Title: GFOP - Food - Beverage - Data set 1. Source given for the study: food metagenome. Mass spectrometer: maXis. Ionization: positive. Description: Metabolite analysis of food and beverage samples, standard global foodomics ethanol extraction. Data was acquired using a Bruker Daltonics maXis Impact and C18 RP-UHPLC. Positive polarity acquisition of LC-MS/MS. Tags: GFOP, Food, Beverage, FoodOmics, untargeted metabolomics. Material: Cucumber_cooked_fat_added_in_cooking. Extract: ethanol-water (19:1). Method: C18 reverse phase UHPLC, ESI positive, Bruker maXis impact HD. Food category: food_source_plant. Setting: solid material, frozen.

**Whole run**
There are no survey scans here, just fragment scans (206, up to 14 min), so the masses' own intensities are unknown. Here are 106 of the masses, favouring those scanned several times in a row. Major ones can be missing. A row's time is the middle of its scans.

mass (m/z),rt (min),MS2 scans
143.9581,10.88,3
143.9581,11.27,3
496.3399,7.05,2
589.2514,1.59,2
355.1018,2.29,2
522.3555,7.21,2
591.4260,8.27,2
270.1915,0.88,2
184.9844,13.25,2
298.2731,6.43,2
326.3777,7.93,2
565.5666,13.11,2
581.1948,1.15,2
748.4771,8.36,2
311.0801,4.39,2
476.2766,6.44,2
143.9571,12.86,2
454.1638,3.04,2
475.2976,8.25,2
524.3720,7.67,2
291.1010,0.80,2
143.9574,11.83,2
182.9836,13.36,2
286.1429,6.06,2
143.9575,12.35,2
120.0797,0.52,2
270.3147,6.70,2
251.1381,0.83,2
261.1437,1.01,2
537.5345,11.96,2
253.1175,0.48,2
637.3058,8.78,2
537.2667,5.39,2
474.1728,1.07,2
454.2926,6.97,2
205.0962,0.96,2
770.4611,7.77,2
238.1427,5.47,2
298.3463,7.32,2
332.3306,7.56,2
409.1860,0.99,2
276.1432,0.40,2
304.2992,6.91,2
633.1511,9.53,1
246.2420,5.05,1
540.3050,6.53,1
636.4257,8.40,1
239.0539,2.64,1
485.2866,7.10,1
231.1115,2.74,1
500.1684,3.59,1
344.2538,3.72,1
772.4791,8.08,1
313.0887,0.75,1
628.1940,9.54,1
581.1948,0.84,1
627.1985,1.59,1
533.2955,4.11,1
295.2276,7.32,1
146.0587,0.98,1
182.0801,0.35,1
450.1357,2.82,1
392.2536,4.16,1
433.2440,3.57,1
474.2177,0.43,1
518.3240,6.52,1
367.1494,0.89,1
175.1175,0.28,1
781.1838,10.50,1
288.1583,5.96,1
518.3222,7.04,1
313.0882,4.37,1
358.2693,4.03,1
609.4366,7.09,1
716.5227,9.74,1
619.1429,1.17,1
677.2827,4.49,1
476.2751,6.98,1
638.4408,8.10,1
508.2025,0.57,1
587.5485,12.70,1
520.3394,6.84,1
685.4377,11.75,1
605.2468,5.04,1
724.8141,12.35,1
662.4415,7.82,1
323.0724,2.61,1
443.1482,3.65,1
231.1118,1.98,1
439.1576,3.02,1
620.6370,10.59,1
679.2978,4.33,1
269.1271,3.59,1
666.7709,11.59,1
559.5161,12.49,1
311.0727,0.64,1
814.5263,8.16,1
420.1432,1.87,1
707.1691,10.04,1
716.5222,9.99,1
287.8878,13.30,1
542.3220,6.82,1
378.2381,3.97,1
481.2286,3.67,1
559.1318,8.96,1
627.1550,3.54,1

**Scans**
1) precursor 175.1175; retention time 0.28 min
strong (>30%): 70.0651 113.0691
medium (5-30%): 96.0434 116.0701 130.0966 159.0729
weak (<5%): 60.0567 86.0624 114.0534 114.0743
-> Likely Arginine, NC(N)=NCCCC(N)C(=O)O (C6H14N4O2, [M+H]+). (p = 0.85). Class: Carboxylic acids and derivatives.
Candidates for C6H14N4O2 [M+H]+, with the chance of each:
  Arginine, NC(N)=NCCCC(N)C(=O)O 0.85
  none of these 0.15
Peak formulas, by exact mass:
  70.0651 = C4H8N+
  96.0434 = C5H6NO+
  113.0691 = C5H9N2O+ (CH6N2O lost)
  114.0534 = C5H8NO2+ (CH7N3 lost)
  116.0701 = C5H10NO2+ (piece *CCCC(N)C(=O)O)
  130.0966 = C5H12N3O+ (CH3NO lost)

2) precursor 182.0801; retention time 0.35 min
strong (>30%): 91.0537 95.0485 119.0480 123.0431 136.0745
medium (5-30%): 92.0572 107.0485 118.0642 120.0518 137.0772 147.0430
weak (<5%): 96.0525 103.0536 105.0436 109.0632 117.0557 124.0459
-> Putatively Tyrosine (C9H11NO3, [M+H]+): NC(Cc1ccc(O)cc1)C(=O)O. Compound class: Organic acids and derivatives > Carboxylic acids and derivatives.
Peak formulas, by exact mass:
  91.0537 = C7H7+ benzyl/tropylium
  95.0485 = C6H7O+ (piece *c1ccc(O)cc1)
  103.0536 = C8H7+ (CH5NO3 lost)
  107.0485 = C7H7O+ hydroxybenzyl
  109.0632 = C7H9O+ (piece *Cc1ccc(O)cc1)
  118.0642 = C8H8N+ (CH2O2 + H2O lost)
  119.0480 = C8H7O+ (CH5NO2 lost)
  123.0431 = C7H7O2+ (C2H5NO lost)
  136.0745 = C8H10NO+ tyrosine immonium
  147.0430 = C9H7O2+ (H2O + NH3 lost)

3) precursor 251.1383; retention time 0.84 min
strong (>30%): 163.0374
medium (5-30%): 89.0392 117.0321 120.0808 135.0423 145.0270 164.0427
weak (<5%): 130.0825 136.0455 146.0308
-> Likely Caffeoyl putrescin, NCCCCNC(=O)C=Cc1ccc(O)c(O)c1 (C13H18N2O3, [M+H]+). (p = 0.88). Class: Cinnamic acids and derivatives.
Candidates for C13H18N2O3 [M+H]+, with the chance of each:
  Caffeoyl putrescin, NCCCCNC(=O)C=Cc1ccc(O)c(O)c1 0.88
  none of these 0.12
Peak formulas, by exact mass:
  89.0392 = C7H5+
  117.0321 = C8H5O+
  120.0808 = C8H10N+
  135.0423 = C8H7O2+ (piece *C=Cc1ccc(O)c(O)c1)
  163.0374 = C9H7O3+ caffeoyl acylium

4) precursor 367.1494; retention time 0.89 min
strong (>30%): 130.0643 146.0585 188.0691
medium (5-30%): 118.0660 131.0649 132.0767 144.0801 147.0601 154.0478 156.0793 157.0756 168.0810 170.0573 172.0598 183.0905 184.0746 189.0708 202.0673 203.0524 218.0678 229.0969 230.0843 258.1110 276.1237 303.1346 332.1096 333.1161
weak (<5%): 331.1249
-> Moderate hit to 1-beta-D-Glucopyranosyl-L-tryptophan, c1ccc2c(CC(N)C(=O)O)cn(C3OC(CO)C(O)C(O)C3O)c2c1; C17H22N2O7 as [M+H]+. The formula is firmer than the structure. Class: Nucleoside and nucleotide analogues.
Peak formulas, by exact mass:
  130.0643 = C9H8N+
  144.0801 = C10H10N+
  146.0585 = C9H8NO+
  154.0478 = C7H8NO3+
  156.0793 = C11H10N+
  168.0810 = C12H10N+
  170.0573 = C11H8NO+
  172.0598 = C7H10NO4+
  183.0905 = C12H11N2+
  188.0691 = C11H10NO2+
  229.0969 = C13H13N2O2+
  258.1110 = C15H16NO3+
  276.1237 = C15H18NO4+ (C2H5NO3 lost)
  303.1346 = C16H19N2O4+ (CH2O2 + H2O lost)
  332.1096 = C17H18NO6+ (H2O + NH3 lost)

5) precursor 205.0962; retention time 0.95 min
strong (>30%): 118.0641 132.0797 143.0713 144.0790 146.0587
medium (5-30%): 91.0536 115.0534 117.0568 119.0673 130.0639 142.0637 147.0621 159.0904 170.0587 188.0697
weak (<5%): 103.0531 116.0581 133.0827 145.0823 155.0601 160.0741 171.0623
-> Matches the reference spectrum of Tryptophan. Formula C11H12N2O2, ion [M+H]+, structure O=C(O)C(N)Cc1c[nH]c2ccccc12. No standard was run, so an isomer is possible. Class: Indoles and derivatives.
Peak formulas, by exact mass:
  91.0536 = C7H7+
  115.0534 = C9H7+ (C2H6N2O2 lost)
  118.0641 = C8H8N+ (piece *c1c[nH]c2ccccc12)
  130.0639 = C9H8N+ indolylmethyl (quinolinium)
  132.0797 = C9H10N+ (piece *Cc1c[nH]c2ccccc12)
  142.0637 = C10H8N+ (CH5NO2 lost)
  144.0790 = C10H10N+ (CH3NO2 lost)
  146.0587 = C9H8NO+ (C2H5NO lost)
  159.0904 = C10H11N2+ tryptophan immonium
  170.0587 = C11H8NO+ (H2O + NH3 lost)
  188.0697 = C11H10NO2+ (NH3 lost)

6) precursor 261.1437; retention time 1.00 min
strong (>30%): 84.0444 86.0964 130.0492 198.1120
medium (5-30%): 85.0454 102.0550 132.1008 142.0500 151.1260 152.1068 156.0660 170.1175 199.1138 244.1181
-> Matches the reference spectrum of gamma-Glutamylleucine. Formula C11H20N2O5, ion [M+H]+, structure CC(C)CC(NC(=O)CCC(N)C(=O)O)C(=O)O. No standard was run, so an isomer is possible. Compound class: Carboxylic acids and derivatives.
Peak formulas, by exact mass:
  84.0444 = C4H6NO+
  86.0964 = C5H12N+
  130.0492 = C5H8NO3+
  132.1008 = C6H14NO2+
  142.0500 = C6H8NO3+
  152.1068 = C9H14NO+
  170.1175 = C9H16NO2+ (C2H5NO3 lost)
  198.1120 = C10H16NO3+ (CH5NO2 lost)

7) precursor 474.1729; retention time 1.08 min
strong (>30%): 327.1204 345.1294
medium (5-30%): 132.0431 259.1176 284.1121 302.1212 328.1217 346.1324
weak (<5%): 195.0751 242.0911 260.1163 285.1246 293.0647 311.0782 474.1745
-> Likely Folinic acid, Nc1nc(=O)c2c([nH]1)NCC(CNc1ccc(C(=O)NC(CCC(=O)O)C(=O)O)cc1)N2C=O (C20H23N7O7, [M+H]+). (p = 0.74). Class: Carboxylic acids and derivatives.
Candidates for C20H23N7O7 [M+H]+, with the chance of each:
  Folinic acid, Nc1nc(=O)c2c([nH]1)NCC(CNc1ccc(C(=O)NC(CCC(=O)O)C(=O)O)cc1)N2C=O 0.74
  CN1C(=O)c2nc(N)nc(=O)n2CC1CNc1ccc(C(=O)NC(CCC(=O)O)C(=O)O)cc1 0.05
  10-Formyltetrahydrofolate, Nc1nc2c(c(=O)[nH]1)NC(CN(C=O)c1ccc(C(=O)NC(CCC(=O)O)C(=O)O)cc1)CN2 0.03
  none of these 0.18
Peak formulas, by exact mass:
  132.0431 = C8H6NO+
  345.1294 = C15H17N6O4+
  474.1745 = precursor

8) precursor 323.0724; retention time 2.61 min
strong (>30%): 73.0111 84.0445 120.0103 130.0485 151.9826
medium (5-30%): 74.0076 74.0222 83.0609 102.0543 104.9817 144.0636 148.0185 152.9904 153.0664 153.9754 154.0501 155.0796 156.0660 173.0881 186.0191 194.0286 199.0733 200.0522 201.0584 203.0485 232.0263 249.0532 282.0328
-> [M+H]+ of C11H18N2O5S2; best candidate, uncertain: gamma-glutamyl-S-allylmercaptocysteine, C=CCSSCC(NC(=O)CCC(N)C(=O)O)C(=O)O. (p = 0.68). Class: Carboxylic acids and derivatives.
Candidates for C11H18N2O5S2 [M+H]+, with the chance of each:
  gamma-glutamyl-S-allylmercaptocysteine, C=CCSSCC(NC(=O)CCC(N)C(=O)O)C(=O)O 0.68
  none of these 0.32
Peak formulas, by exact mass:
  73.0111 = C3H5S+
  74.0222 = C2H4NO2+
  83.0609 = C4H7N2+
  84.0445 = C4H6NO+
  102.0543 = C4H8NO2+
  120.0103 = C3H6NO2S+
  130.0485 = C5H8NO3+
  144.0636 = C6H10NO3+
  151.9826 = C3H6NO2S2+
  154.0501 = C7H8NO3+
  155.0796 = C7H11N2O2+
  156.0660 = C7H10NO3+
  186.0191 = C7H8NO3S+
  194.0286 = C6H12NO2S2+
  199.0733 = C5H15N2O4S+
  200.0522 = C8H10NO5+
  203.0485 = C7H11N2O3S+
  232.0263 = C8H10NO5S+ (C3H9NS lost)
  249.0532 = C8H13N2O5S+ (C3H6S lost)

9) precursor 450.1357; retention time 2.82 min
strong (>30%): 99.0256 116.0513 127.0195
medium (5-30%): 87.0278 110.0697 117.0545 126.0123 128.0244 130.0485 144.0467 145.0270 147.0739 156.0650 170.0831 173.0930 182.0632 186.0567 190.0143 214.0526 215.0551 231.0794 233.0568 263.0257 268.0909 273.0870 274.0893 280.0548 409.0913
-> Tentatively CC=CSCC(NC(=O)CCC(N)C(=O)O)C(=O)NC(CS(=O)C=CC)C(=O)O or a related isomer (C17H27N3O7S2, [M+H]+). (p = 0.51).
Peak formulas, by exact mass:
  99.0256 = C5H7S+
  110.0697 = C5H8N3+
  116.0513 = C5H10NS+
  127.0195 = C6H7OS+
  130.0485 = C5H8NO3+
  144.0467 = C6H10NOS+
  145.0270 = C9H5O2+
  147.0739 = C5H11N2O3+
  156.0650 = C7H10NO3+
  186.0567 = C8H12NO2S+
  190.0143 = C6H8NO4S+
  214.0526 = C9H12NO3S+

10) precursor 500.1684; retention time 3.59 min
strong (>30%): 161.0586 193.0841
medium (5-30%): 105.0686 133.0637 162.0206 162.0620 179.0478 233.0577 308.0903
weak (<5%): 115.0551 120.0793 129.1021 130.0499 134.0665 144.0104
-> Tentatively S-sinapylglutathione, COc1cc(C=CCSCC(NC(=O)CCC(N)C(=O)O)C(=O)NCC(=O)O)cc(OC)c1O or a related isomer (C21H29N3O9S, [M+H]+). (p = 0.50). Class: Carboxylic acids and derivatives.
Candidates for C21H29N3O9S [M+H]+, with the chance of each:
  S-sinapylglutathione, COc1cc(C=CCSCC(NC(=O)CCC(N)C(=O)O)C(=O)NCC(=O)O)cc(OC)c1O 0.43
  sinapyl-glutathione, COc1cc(C=CCNC(CCC(=O)NC(CS)C(=O)NCC(=O)O)C(=O)O)cc(OC)c1O 0.06
  none of these 0.51
Peak formulas, by exact mass:
  105.0686 = C8H9+
  133.0637 = C9H9O+
  161.0586 = C10H9O2+
  162.0206 = C5H8NO3S+
  193.0841 = C11H13O3+

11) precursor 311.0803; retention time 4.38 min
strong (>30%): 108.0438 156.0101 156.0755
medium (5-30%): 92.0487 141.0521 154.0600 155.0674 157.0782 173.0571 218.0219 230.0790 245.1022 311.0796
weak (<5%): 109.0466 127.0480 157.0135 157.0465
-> Likely Sulfadimethoxine, COc1cc(NS(=O)(=O)c2ccc(N)cc2)nc(OC)n1 (C12H14N4O4S, [M+H]+). (p = 0.79). Class: Benzene and substituted derivatives.
Candidates for C12H14N4O4S [M+H]+, with the chance of each:
  Sulfadimethoxine, COc1cc(NS(=O)(=O)c2ccc(N)cc2)nc(OC)n1 0.79
  sulphamoprine, COc1cc(OC)nc(NS(=O)(=O)c2ccc(N)cc2)n1 0.09
  Sulfadoxine, COc1ncnc(NS(=O)(=O)c2ccc(N)cc2)c1OC 0.05
  none of these 0.07
Peak formulas, by exact mass:
  92.0487 = C6H6N+ (piece *c1ccc(N)cc1)
  108.0438 = C6H6NO+
  154.0600 = C6H8N3O2+ (piece *Nc1cc(OC)nc(OC)n1)
  156.0101 = C6H6NO2S+ (piece *S(=O)(=O)c1ccc(N)cc1)
  156.0755 = C6H10N3O2+ (piece *Nc1cc(OC)nc(OC)n1)
  218.0219 = C6H8N3O4S+ (piece *S(=O)(=O)Nc1cc(OC)nc(OC)n1)
  245.1022 = C12H13N4O2+ (H2O2S lost)
  311.0796 = precursor

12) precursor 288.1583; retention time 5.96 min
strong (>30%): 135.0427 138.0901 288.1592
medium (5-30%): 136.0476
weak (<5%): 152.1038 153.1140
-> [M+H]+, C17H21NO3, O=C(C=CCCc1ccc2c(c1)OCO2)N1CCCCC1, Piperanine [level 2] Isomers are not excluded. Belongs to Organoheterocyclic compounds > Benzodioxoles.
Peak formulas, by exact mass:
  135.0427 = C8H7O2+ methylenedioxybenzyl or methoxybenzoyl
  138.0901 = C8H12NO+ (piece *C=CC(=O)N1CCCCC1)
  288.1592 = precursor

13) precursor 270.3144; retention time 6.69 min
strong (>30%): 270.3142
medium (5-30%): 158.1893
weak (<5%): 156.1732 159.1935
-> Likely Dimethyldioctylammonium, CCCCCCCC[N+](C)(C)CCCCCCCC (C18H40N, [M]+). (p = 0.83). Class: Organonitrogen compounds.
Candidates for C18H40N [M]+, with the chance of each:
  Dimethyldioctylammonium, CCCCCCCC[N+](C)(C)CCCCCCCC 0.83
  none of these 0.17
Peak formulas, by exact mass:
  156.1732 = C10H22N+
  158.1893 = C10H24N+
  270.3142 = precursor

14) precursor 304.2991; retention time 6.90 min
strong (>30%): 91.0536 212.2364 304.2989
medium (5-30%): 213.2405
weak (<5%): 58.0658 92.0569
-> Benzododecinium, CCCCCCCCCCCC[N+](C)(C)Cc1ccccc1 or a close isomer (C21H38N, [M]+). (p = 0.97). Class: Benzene and substituted derivatives.
Peak formulas, by exact mass:
  91.0536 = C7H7+
  212.2364 = C14H30N+ (C7H8 lost)
  304.2989 = precursor

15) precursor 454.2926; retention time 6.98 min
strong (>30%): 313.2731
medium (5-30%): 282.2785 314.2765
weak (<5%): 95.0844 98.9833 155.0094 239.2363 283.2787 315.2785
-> [M+H]+ of LPE 16:0, C21H44NO7P (rule-based lipid annotation).
Peak formulas, by exact mass:
  282.2785 = C18H36NO+
  313.2731 = C19H37O3+

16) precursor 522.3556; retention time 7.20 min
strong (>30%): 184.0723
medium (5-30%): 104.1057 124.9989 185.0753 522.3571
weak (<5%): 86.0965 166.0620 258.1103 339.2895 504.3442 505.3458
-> [M+H]+ of LPC 18:1, C26H52NO7P (rule-based lipid annotation). The chain is known only by its carbons and double bonds.
Peak formulas, by exact mass:
  104.1057 = C5H14NO+
  124.9989 = C2H6O4P+
  184.0723 = C5H15NO4P+
  522.3571 = precursor

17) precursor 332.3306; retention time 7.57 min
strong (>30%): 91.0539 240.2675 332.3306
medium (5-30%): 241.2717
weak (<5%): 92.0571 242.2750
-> Benzyl-dimethyl-tetradecylammonium, CCCCCCCCCCCCCC[N+](C)(C)Cc1ccccc1 or a close isomer (C23H42N, [M]+). (p = 0.97). Class: Benzene and substituted derivatives.
Peak formulas, by exact mass:
  91.0539 = C7H7+
  240.2675 = C16H34N+ (C7H8 lost)
  332.3306 = precursor

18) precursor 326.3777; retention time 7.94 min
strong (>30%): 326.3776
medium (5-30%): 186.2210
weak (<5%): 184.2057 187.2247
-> Didecyl-dimethylammonium, CCCCCCCCCC[N+](C)(C)CCCCCCCCCC or a close isomer (C22H48N, [M]+). (p = 0.96). Class: Organonitrogen compounds.
Peak formulas, by exact mass:
  184.2057 = C12H26N+
  186.2210 = C12H28N+
  326.3776 = precursor

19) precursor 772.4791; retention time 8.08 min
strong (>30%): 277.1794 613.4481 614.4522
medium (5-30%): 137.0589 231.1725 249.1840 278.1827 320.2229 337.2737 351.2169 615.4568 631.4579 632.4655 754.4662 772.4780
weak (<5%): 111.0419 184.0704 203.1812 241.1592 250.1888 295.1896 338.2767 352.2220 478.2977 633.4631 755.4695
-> A weak lead: PS 34:4;O, C40H70NO11P, [M+H]+. A better scan would help confirm this. (p = 0.65).
Peak formulas, by exact mass:
  137.0589 = C8H9O2+
  231.1725 = C16H23O+
  249.1840 = C16H25O2+
  277.1794 = C17H25O3+
  631.4579 = C38H63O7+
  754.4662 = C40H69NO10P+ (H2O lost)
  772.4780 = precursor

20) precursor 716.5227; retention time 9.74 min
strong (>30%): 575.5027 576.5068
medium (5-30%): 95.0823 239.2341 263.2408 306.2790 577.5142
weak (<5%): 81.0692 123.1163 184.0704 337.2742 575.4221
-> PE 34:2, C39H74NO8P, [M+H]+; phosphatidylethanolamine by its class-specific fragments.
Peak formulas, by exact mass:
  239.2341 = C16H31O+
  306.2790 = C20H36NO+
  575.5027 = C37H67O4+
  577.5142 = C37H69O4+

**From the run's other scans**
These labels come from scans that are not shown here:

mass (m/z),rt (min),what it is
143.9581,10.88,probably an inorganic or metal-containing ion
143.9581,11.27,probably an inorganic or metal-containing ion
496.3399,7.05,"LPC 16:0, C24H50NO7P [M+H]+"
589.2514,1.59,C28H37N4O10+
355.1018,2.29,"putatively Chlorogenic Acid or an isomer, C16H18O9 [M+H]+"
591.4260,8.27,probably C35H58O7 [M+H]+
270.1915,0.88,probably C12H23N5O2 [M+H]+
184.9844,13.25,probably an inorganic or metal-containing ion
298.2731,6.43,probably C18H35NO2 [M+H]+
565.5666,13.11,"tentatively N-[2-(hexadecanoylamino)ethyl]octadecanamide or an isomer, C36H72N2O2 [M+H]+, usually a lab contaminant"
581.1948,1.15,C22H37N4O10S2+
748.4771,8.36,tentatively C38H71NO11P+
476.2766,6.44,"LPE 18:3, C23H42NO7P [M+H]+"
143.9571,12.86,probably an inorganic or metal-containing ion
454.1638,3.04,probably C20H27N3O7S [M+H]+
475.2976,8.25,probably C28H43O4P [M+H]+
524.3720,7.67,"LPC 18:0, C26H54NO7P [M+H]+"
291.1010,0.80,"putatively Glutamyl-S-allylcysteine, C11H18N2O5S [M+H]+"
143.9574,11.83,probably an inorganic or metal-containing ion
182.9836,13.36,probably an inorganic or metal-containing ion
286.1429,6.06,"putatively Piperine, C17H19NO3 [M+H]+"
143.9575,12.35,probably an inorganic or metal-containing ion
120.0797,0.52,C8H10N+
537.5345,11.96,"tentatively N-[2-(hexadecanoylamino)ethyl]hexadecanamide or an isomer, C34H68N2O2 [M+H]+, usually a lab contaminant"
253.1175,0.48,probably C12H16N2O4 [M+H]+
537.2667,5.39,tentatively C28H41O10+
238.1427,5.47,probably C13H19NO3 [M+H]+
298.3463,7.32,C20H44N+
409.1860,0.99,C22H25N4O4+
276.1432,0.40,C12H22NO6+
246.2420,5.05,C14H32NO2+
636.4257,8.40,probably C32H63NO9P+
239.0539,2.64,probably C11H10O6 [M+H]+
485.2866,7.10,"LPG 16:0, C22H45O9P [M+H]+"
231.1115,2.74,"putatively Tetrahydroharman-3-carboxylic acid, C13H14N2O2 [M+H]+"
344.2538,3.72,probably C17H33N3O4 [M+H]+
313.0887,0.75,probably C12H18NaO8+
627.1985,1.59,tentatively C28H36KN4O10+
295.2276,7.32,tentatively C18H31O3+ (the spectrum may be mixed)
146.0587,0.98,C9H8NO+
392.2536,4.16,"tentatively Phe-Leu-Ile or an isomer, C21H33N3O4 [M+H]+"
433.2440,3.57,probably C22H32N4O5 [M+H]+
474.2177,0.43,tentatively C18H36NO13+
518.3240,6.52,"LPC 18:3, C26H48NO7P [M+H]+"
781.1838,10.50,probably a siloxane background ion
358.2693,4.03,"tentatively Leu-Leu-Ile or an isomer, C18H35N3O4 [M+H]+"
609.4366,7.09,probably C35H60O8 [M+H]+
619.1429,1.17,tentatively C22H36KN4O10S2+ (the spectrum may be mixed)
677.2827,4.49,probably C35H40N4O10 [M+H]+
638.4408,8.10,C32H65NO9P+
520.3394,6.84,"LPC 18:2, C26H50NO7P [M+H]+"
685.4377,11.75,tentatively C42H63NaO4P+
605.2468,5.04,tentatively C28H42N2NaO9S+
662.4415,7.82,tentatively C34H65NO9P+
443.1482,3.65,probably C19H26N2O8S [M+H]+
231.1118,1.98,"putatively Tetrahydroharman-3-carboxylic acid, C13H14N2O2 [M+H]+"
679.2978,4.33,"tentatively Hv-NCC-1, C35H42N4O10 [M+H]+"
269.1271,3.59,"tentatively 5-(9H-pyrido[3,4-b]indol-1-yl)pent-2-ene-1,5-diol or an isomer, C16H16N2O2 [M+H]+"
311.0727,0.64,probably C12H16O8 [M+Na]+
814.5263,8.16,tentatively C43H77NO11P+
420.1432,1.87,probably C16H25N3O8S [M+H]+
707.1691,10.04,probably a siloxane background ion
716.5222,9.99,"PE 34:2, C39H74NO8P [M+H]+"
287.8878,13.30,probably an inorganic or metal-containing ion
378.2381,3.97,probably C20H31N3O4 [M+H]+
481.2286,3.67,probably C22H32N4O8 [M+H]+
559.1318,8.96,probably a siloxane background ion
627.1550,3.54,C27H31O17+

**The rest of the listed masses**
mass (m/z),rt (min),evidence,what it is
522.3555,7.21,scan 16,"LPC 18:1, C26H52NO7P [M+H]+"
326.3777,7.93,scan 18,"Didecyl-dimethylammonium or an isomer, C22H48N [M]+, usually a lab contaminant"
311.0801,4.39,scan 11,"likely Sulfadimethoxine, C12H14N4O4S [M+H]+, often an added standard"
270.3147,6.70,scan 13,"likely Dimethyldioctylammonium, C18H40N [M]+, usually a lab contaminant"
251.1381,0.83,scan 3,"likely Caffeoyl putrescin, C13H18N2O3 [M+H]+"
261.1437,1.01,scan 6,"putatively gamma-Glutamylleucine or an isomer, C11H20N2O5 [M+H]+"
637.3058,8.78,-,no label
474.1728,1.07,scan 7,"likely Folinic acid, C20H23N7O7 [M+H]+"
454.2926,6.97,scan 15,"LPE 16:0, C21H44NO7P [M+H]+"
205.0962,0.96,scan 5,"putatively Tryptophan, C11H12N2O2 [M+H]+"
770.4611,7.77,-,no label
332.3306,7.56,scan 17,"Benzyl-dimethyl-tetradecylammonium or an isomer, C23H42N [M]+, usually a lab contaminant"
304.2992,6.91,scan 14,"Benzododecinium or an isomer, C21H38N [M]+, usually a lab contaminant"
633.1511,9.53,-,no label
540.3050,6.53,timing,probably [M+Na]+ of the molecule that gives 518.3240 (LPC 18:3)
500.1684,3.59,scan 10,"tentatively S-sinapylglutathione or an isomer, C21H29N3O9S [M+H]+"
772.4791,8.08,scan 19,"tentatively PS 34:4;O, C40H70NO11P [M+H]+"
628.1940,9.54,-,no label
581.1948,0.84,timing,probably [2M+H]+ of the molecule that gives 291.1010 (putatively Glutamyl-S-allylcysteine)
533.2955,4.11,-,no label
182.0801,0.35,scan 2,"putatively Tyrosine, C9H11NO3 [M+H]+"
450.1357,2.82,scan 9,"tentatively CC=CSCC(NC(=O)CCC(N)C(=O)O)C(=O)NC(CS(=O)C=CC)C(=O)O or an isomer, C17H27N3O7S2 [M+H]+"
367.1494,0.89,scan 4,"tentatively 1-beta-D-Glucopyranosyl-L-tryptophan or an isomer, C17H22N2O7 [M+H]+"
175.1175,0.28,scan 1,"likely Arginine, C6H14N4O2 [M+H]+"
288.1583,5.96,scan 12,"putatively Piperanine, C17H21NO3 [M+H]+"
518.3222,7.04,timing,probably [M+Na]+ of the molecule that gives 496.3399 (LPC 16:0)
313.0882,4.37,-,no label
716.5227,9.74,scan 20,"PE 34:2, C39H74NO8P [M+H]+"
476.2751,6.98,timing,probably [M+Na]+ of the molecule that gives 454.2926 (LPE 16:0)
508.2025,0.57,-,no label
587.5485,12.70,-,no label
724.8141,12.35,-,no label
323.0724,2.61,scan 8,"tentatively gamma-glutamyl-S-allylmercaptocysteine, C11H18N2O5S2 [M+H]+"
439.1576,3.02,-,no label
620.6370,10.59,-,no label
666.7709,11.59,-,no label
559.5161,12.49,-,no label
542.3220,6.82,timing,probably [M+Na]+ of the molecule that gives 520.3394 (LPC 18:2)

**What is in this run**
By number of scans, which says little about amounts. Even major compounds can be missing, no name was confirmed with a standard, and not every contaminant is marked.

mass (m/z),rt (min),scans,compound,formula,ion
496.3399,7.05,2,LPC 16:0,C24H50NO7P,[M+H]+
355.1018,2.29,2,putatively Chlorogenic Acid or an isomer,C16H18O9,[M+H]+
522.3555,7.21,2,LPC 18:1,C26H52NO7P,[M+H]+
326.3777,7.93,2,"Didecyl-dimethylammonium or an isomer, usually a lab contaminant",C22H48N,[M]+
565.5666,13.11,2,"tentatively N-[2-(hexadecanoylamino)ethyl]octadecanamide or an isomer, usually a lab contaminant",C36H72N2O2,[M+H]+
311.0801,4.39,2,"likely Sulfadimethoxine, often an added standard",C12H14N4O4S,[M+H]+
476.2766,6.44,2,LPE 18:3,C23H42NO7P,[M+H]+
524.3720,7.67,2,LPC 18:0,C26H54NO7P,[M+H]+
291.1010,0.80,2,putatively Glutamyl-S-allylcysteine,C11H18N2O5S,[M+H]+
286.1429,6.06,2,putatively Piperine,C17H19NO3,[M+H]+
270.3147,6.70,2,"likely Dimethyldioctylammonium, usually a lab contaminant",C18H40N,[M]+
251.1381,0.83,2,likely Caffeoyl putrescin,C13H18N2O3,[M+H]+
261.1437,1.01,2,putatively gamma-Glutamylleucine or an isomer,C11H20N2O5,[M+H]+
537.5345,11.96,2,"tentatively N-[2-(hexadecanoylamino)ethyl]hexadecanamide or an isomer, usually a lab contaminant",C34H68N2O2,[M+H]+
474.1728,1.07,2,likely Folinic acid,C20H23N7O7,[M+H]+
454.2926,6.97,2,LPE 16:0,C21H44NO7P,[M+H]+
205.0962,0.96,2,putatively Tryptophan,C11H12N2O2,[M+H]+
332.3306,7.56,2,"Benzyl-dimethyl-tetradecylammonium or an isomer, usually a lab contaminant",C23H42N,[M]+
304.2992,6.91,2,"Benzododecinium or an isomer, usually a lab contaminant",C21H38N,[M]+
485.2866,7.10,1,LPG 16:0,C22H45O9P,[M+H]+
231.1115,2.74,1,putatively Tetrahydroharman-3-carboxylic acid,C13H14N2O2,[M+H]+
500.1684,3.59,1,tentatively S-sinapylglutathione or an isomer,C21H29N3O9S,[M+H]+
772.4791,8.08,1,tentatively PS 34:4;O,C40H70NO11P,[M+H]+
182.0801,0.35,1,putatively Tyrosine,C9H11NO3,[M+H]+
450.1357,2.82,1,tentatively CC=CSCC(NC(=O)CCC(N)C(=O)O)C(=O)NC(CS(=O)C=CC)C(=O)O or an isomer,C17H27N3O7S2,[M+H]+
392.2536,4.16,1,tentatively Phe-Leu-Ile or an isomer,C21H33N3O4,[M+H]+
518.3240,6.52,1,LPC 18:3,C26H48NO7P,[M+H]+
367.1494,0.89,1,tentatively 1-beta-D-Glucopyranosyl-L-tryptophan or an isomer,C17H22N2O7,[M+H]+
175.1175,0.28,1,likely Arginine,C6H14N4O2,[M+H]+
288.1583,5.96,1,putatively Piperanine,C17H21NO3,[M+H]+
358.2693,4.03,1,tentatively Leu-Leu-Ile or an isomer,C18H35N3O4,[M+H]+
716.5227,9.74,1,PE 34:2,C39H74NO8P,[M+H]+
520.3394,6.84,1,LPC 18:2,C26H50NO7P,[M+H]+
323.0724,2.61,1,tentatively gamma-glutamyl-S-allylmercaptocysteine,C11H18N2O5S2,[M+H]+
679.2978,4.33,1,tentatively Hv-NCC-1,C35H42N4O10,[M+H]+
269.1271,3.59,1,"tentatively 5-(9H-pyrido[3,4-b]indol-1-yl)pent-2-ene-1,5-diol or an isomer",C16H16N2O2,[M+H]+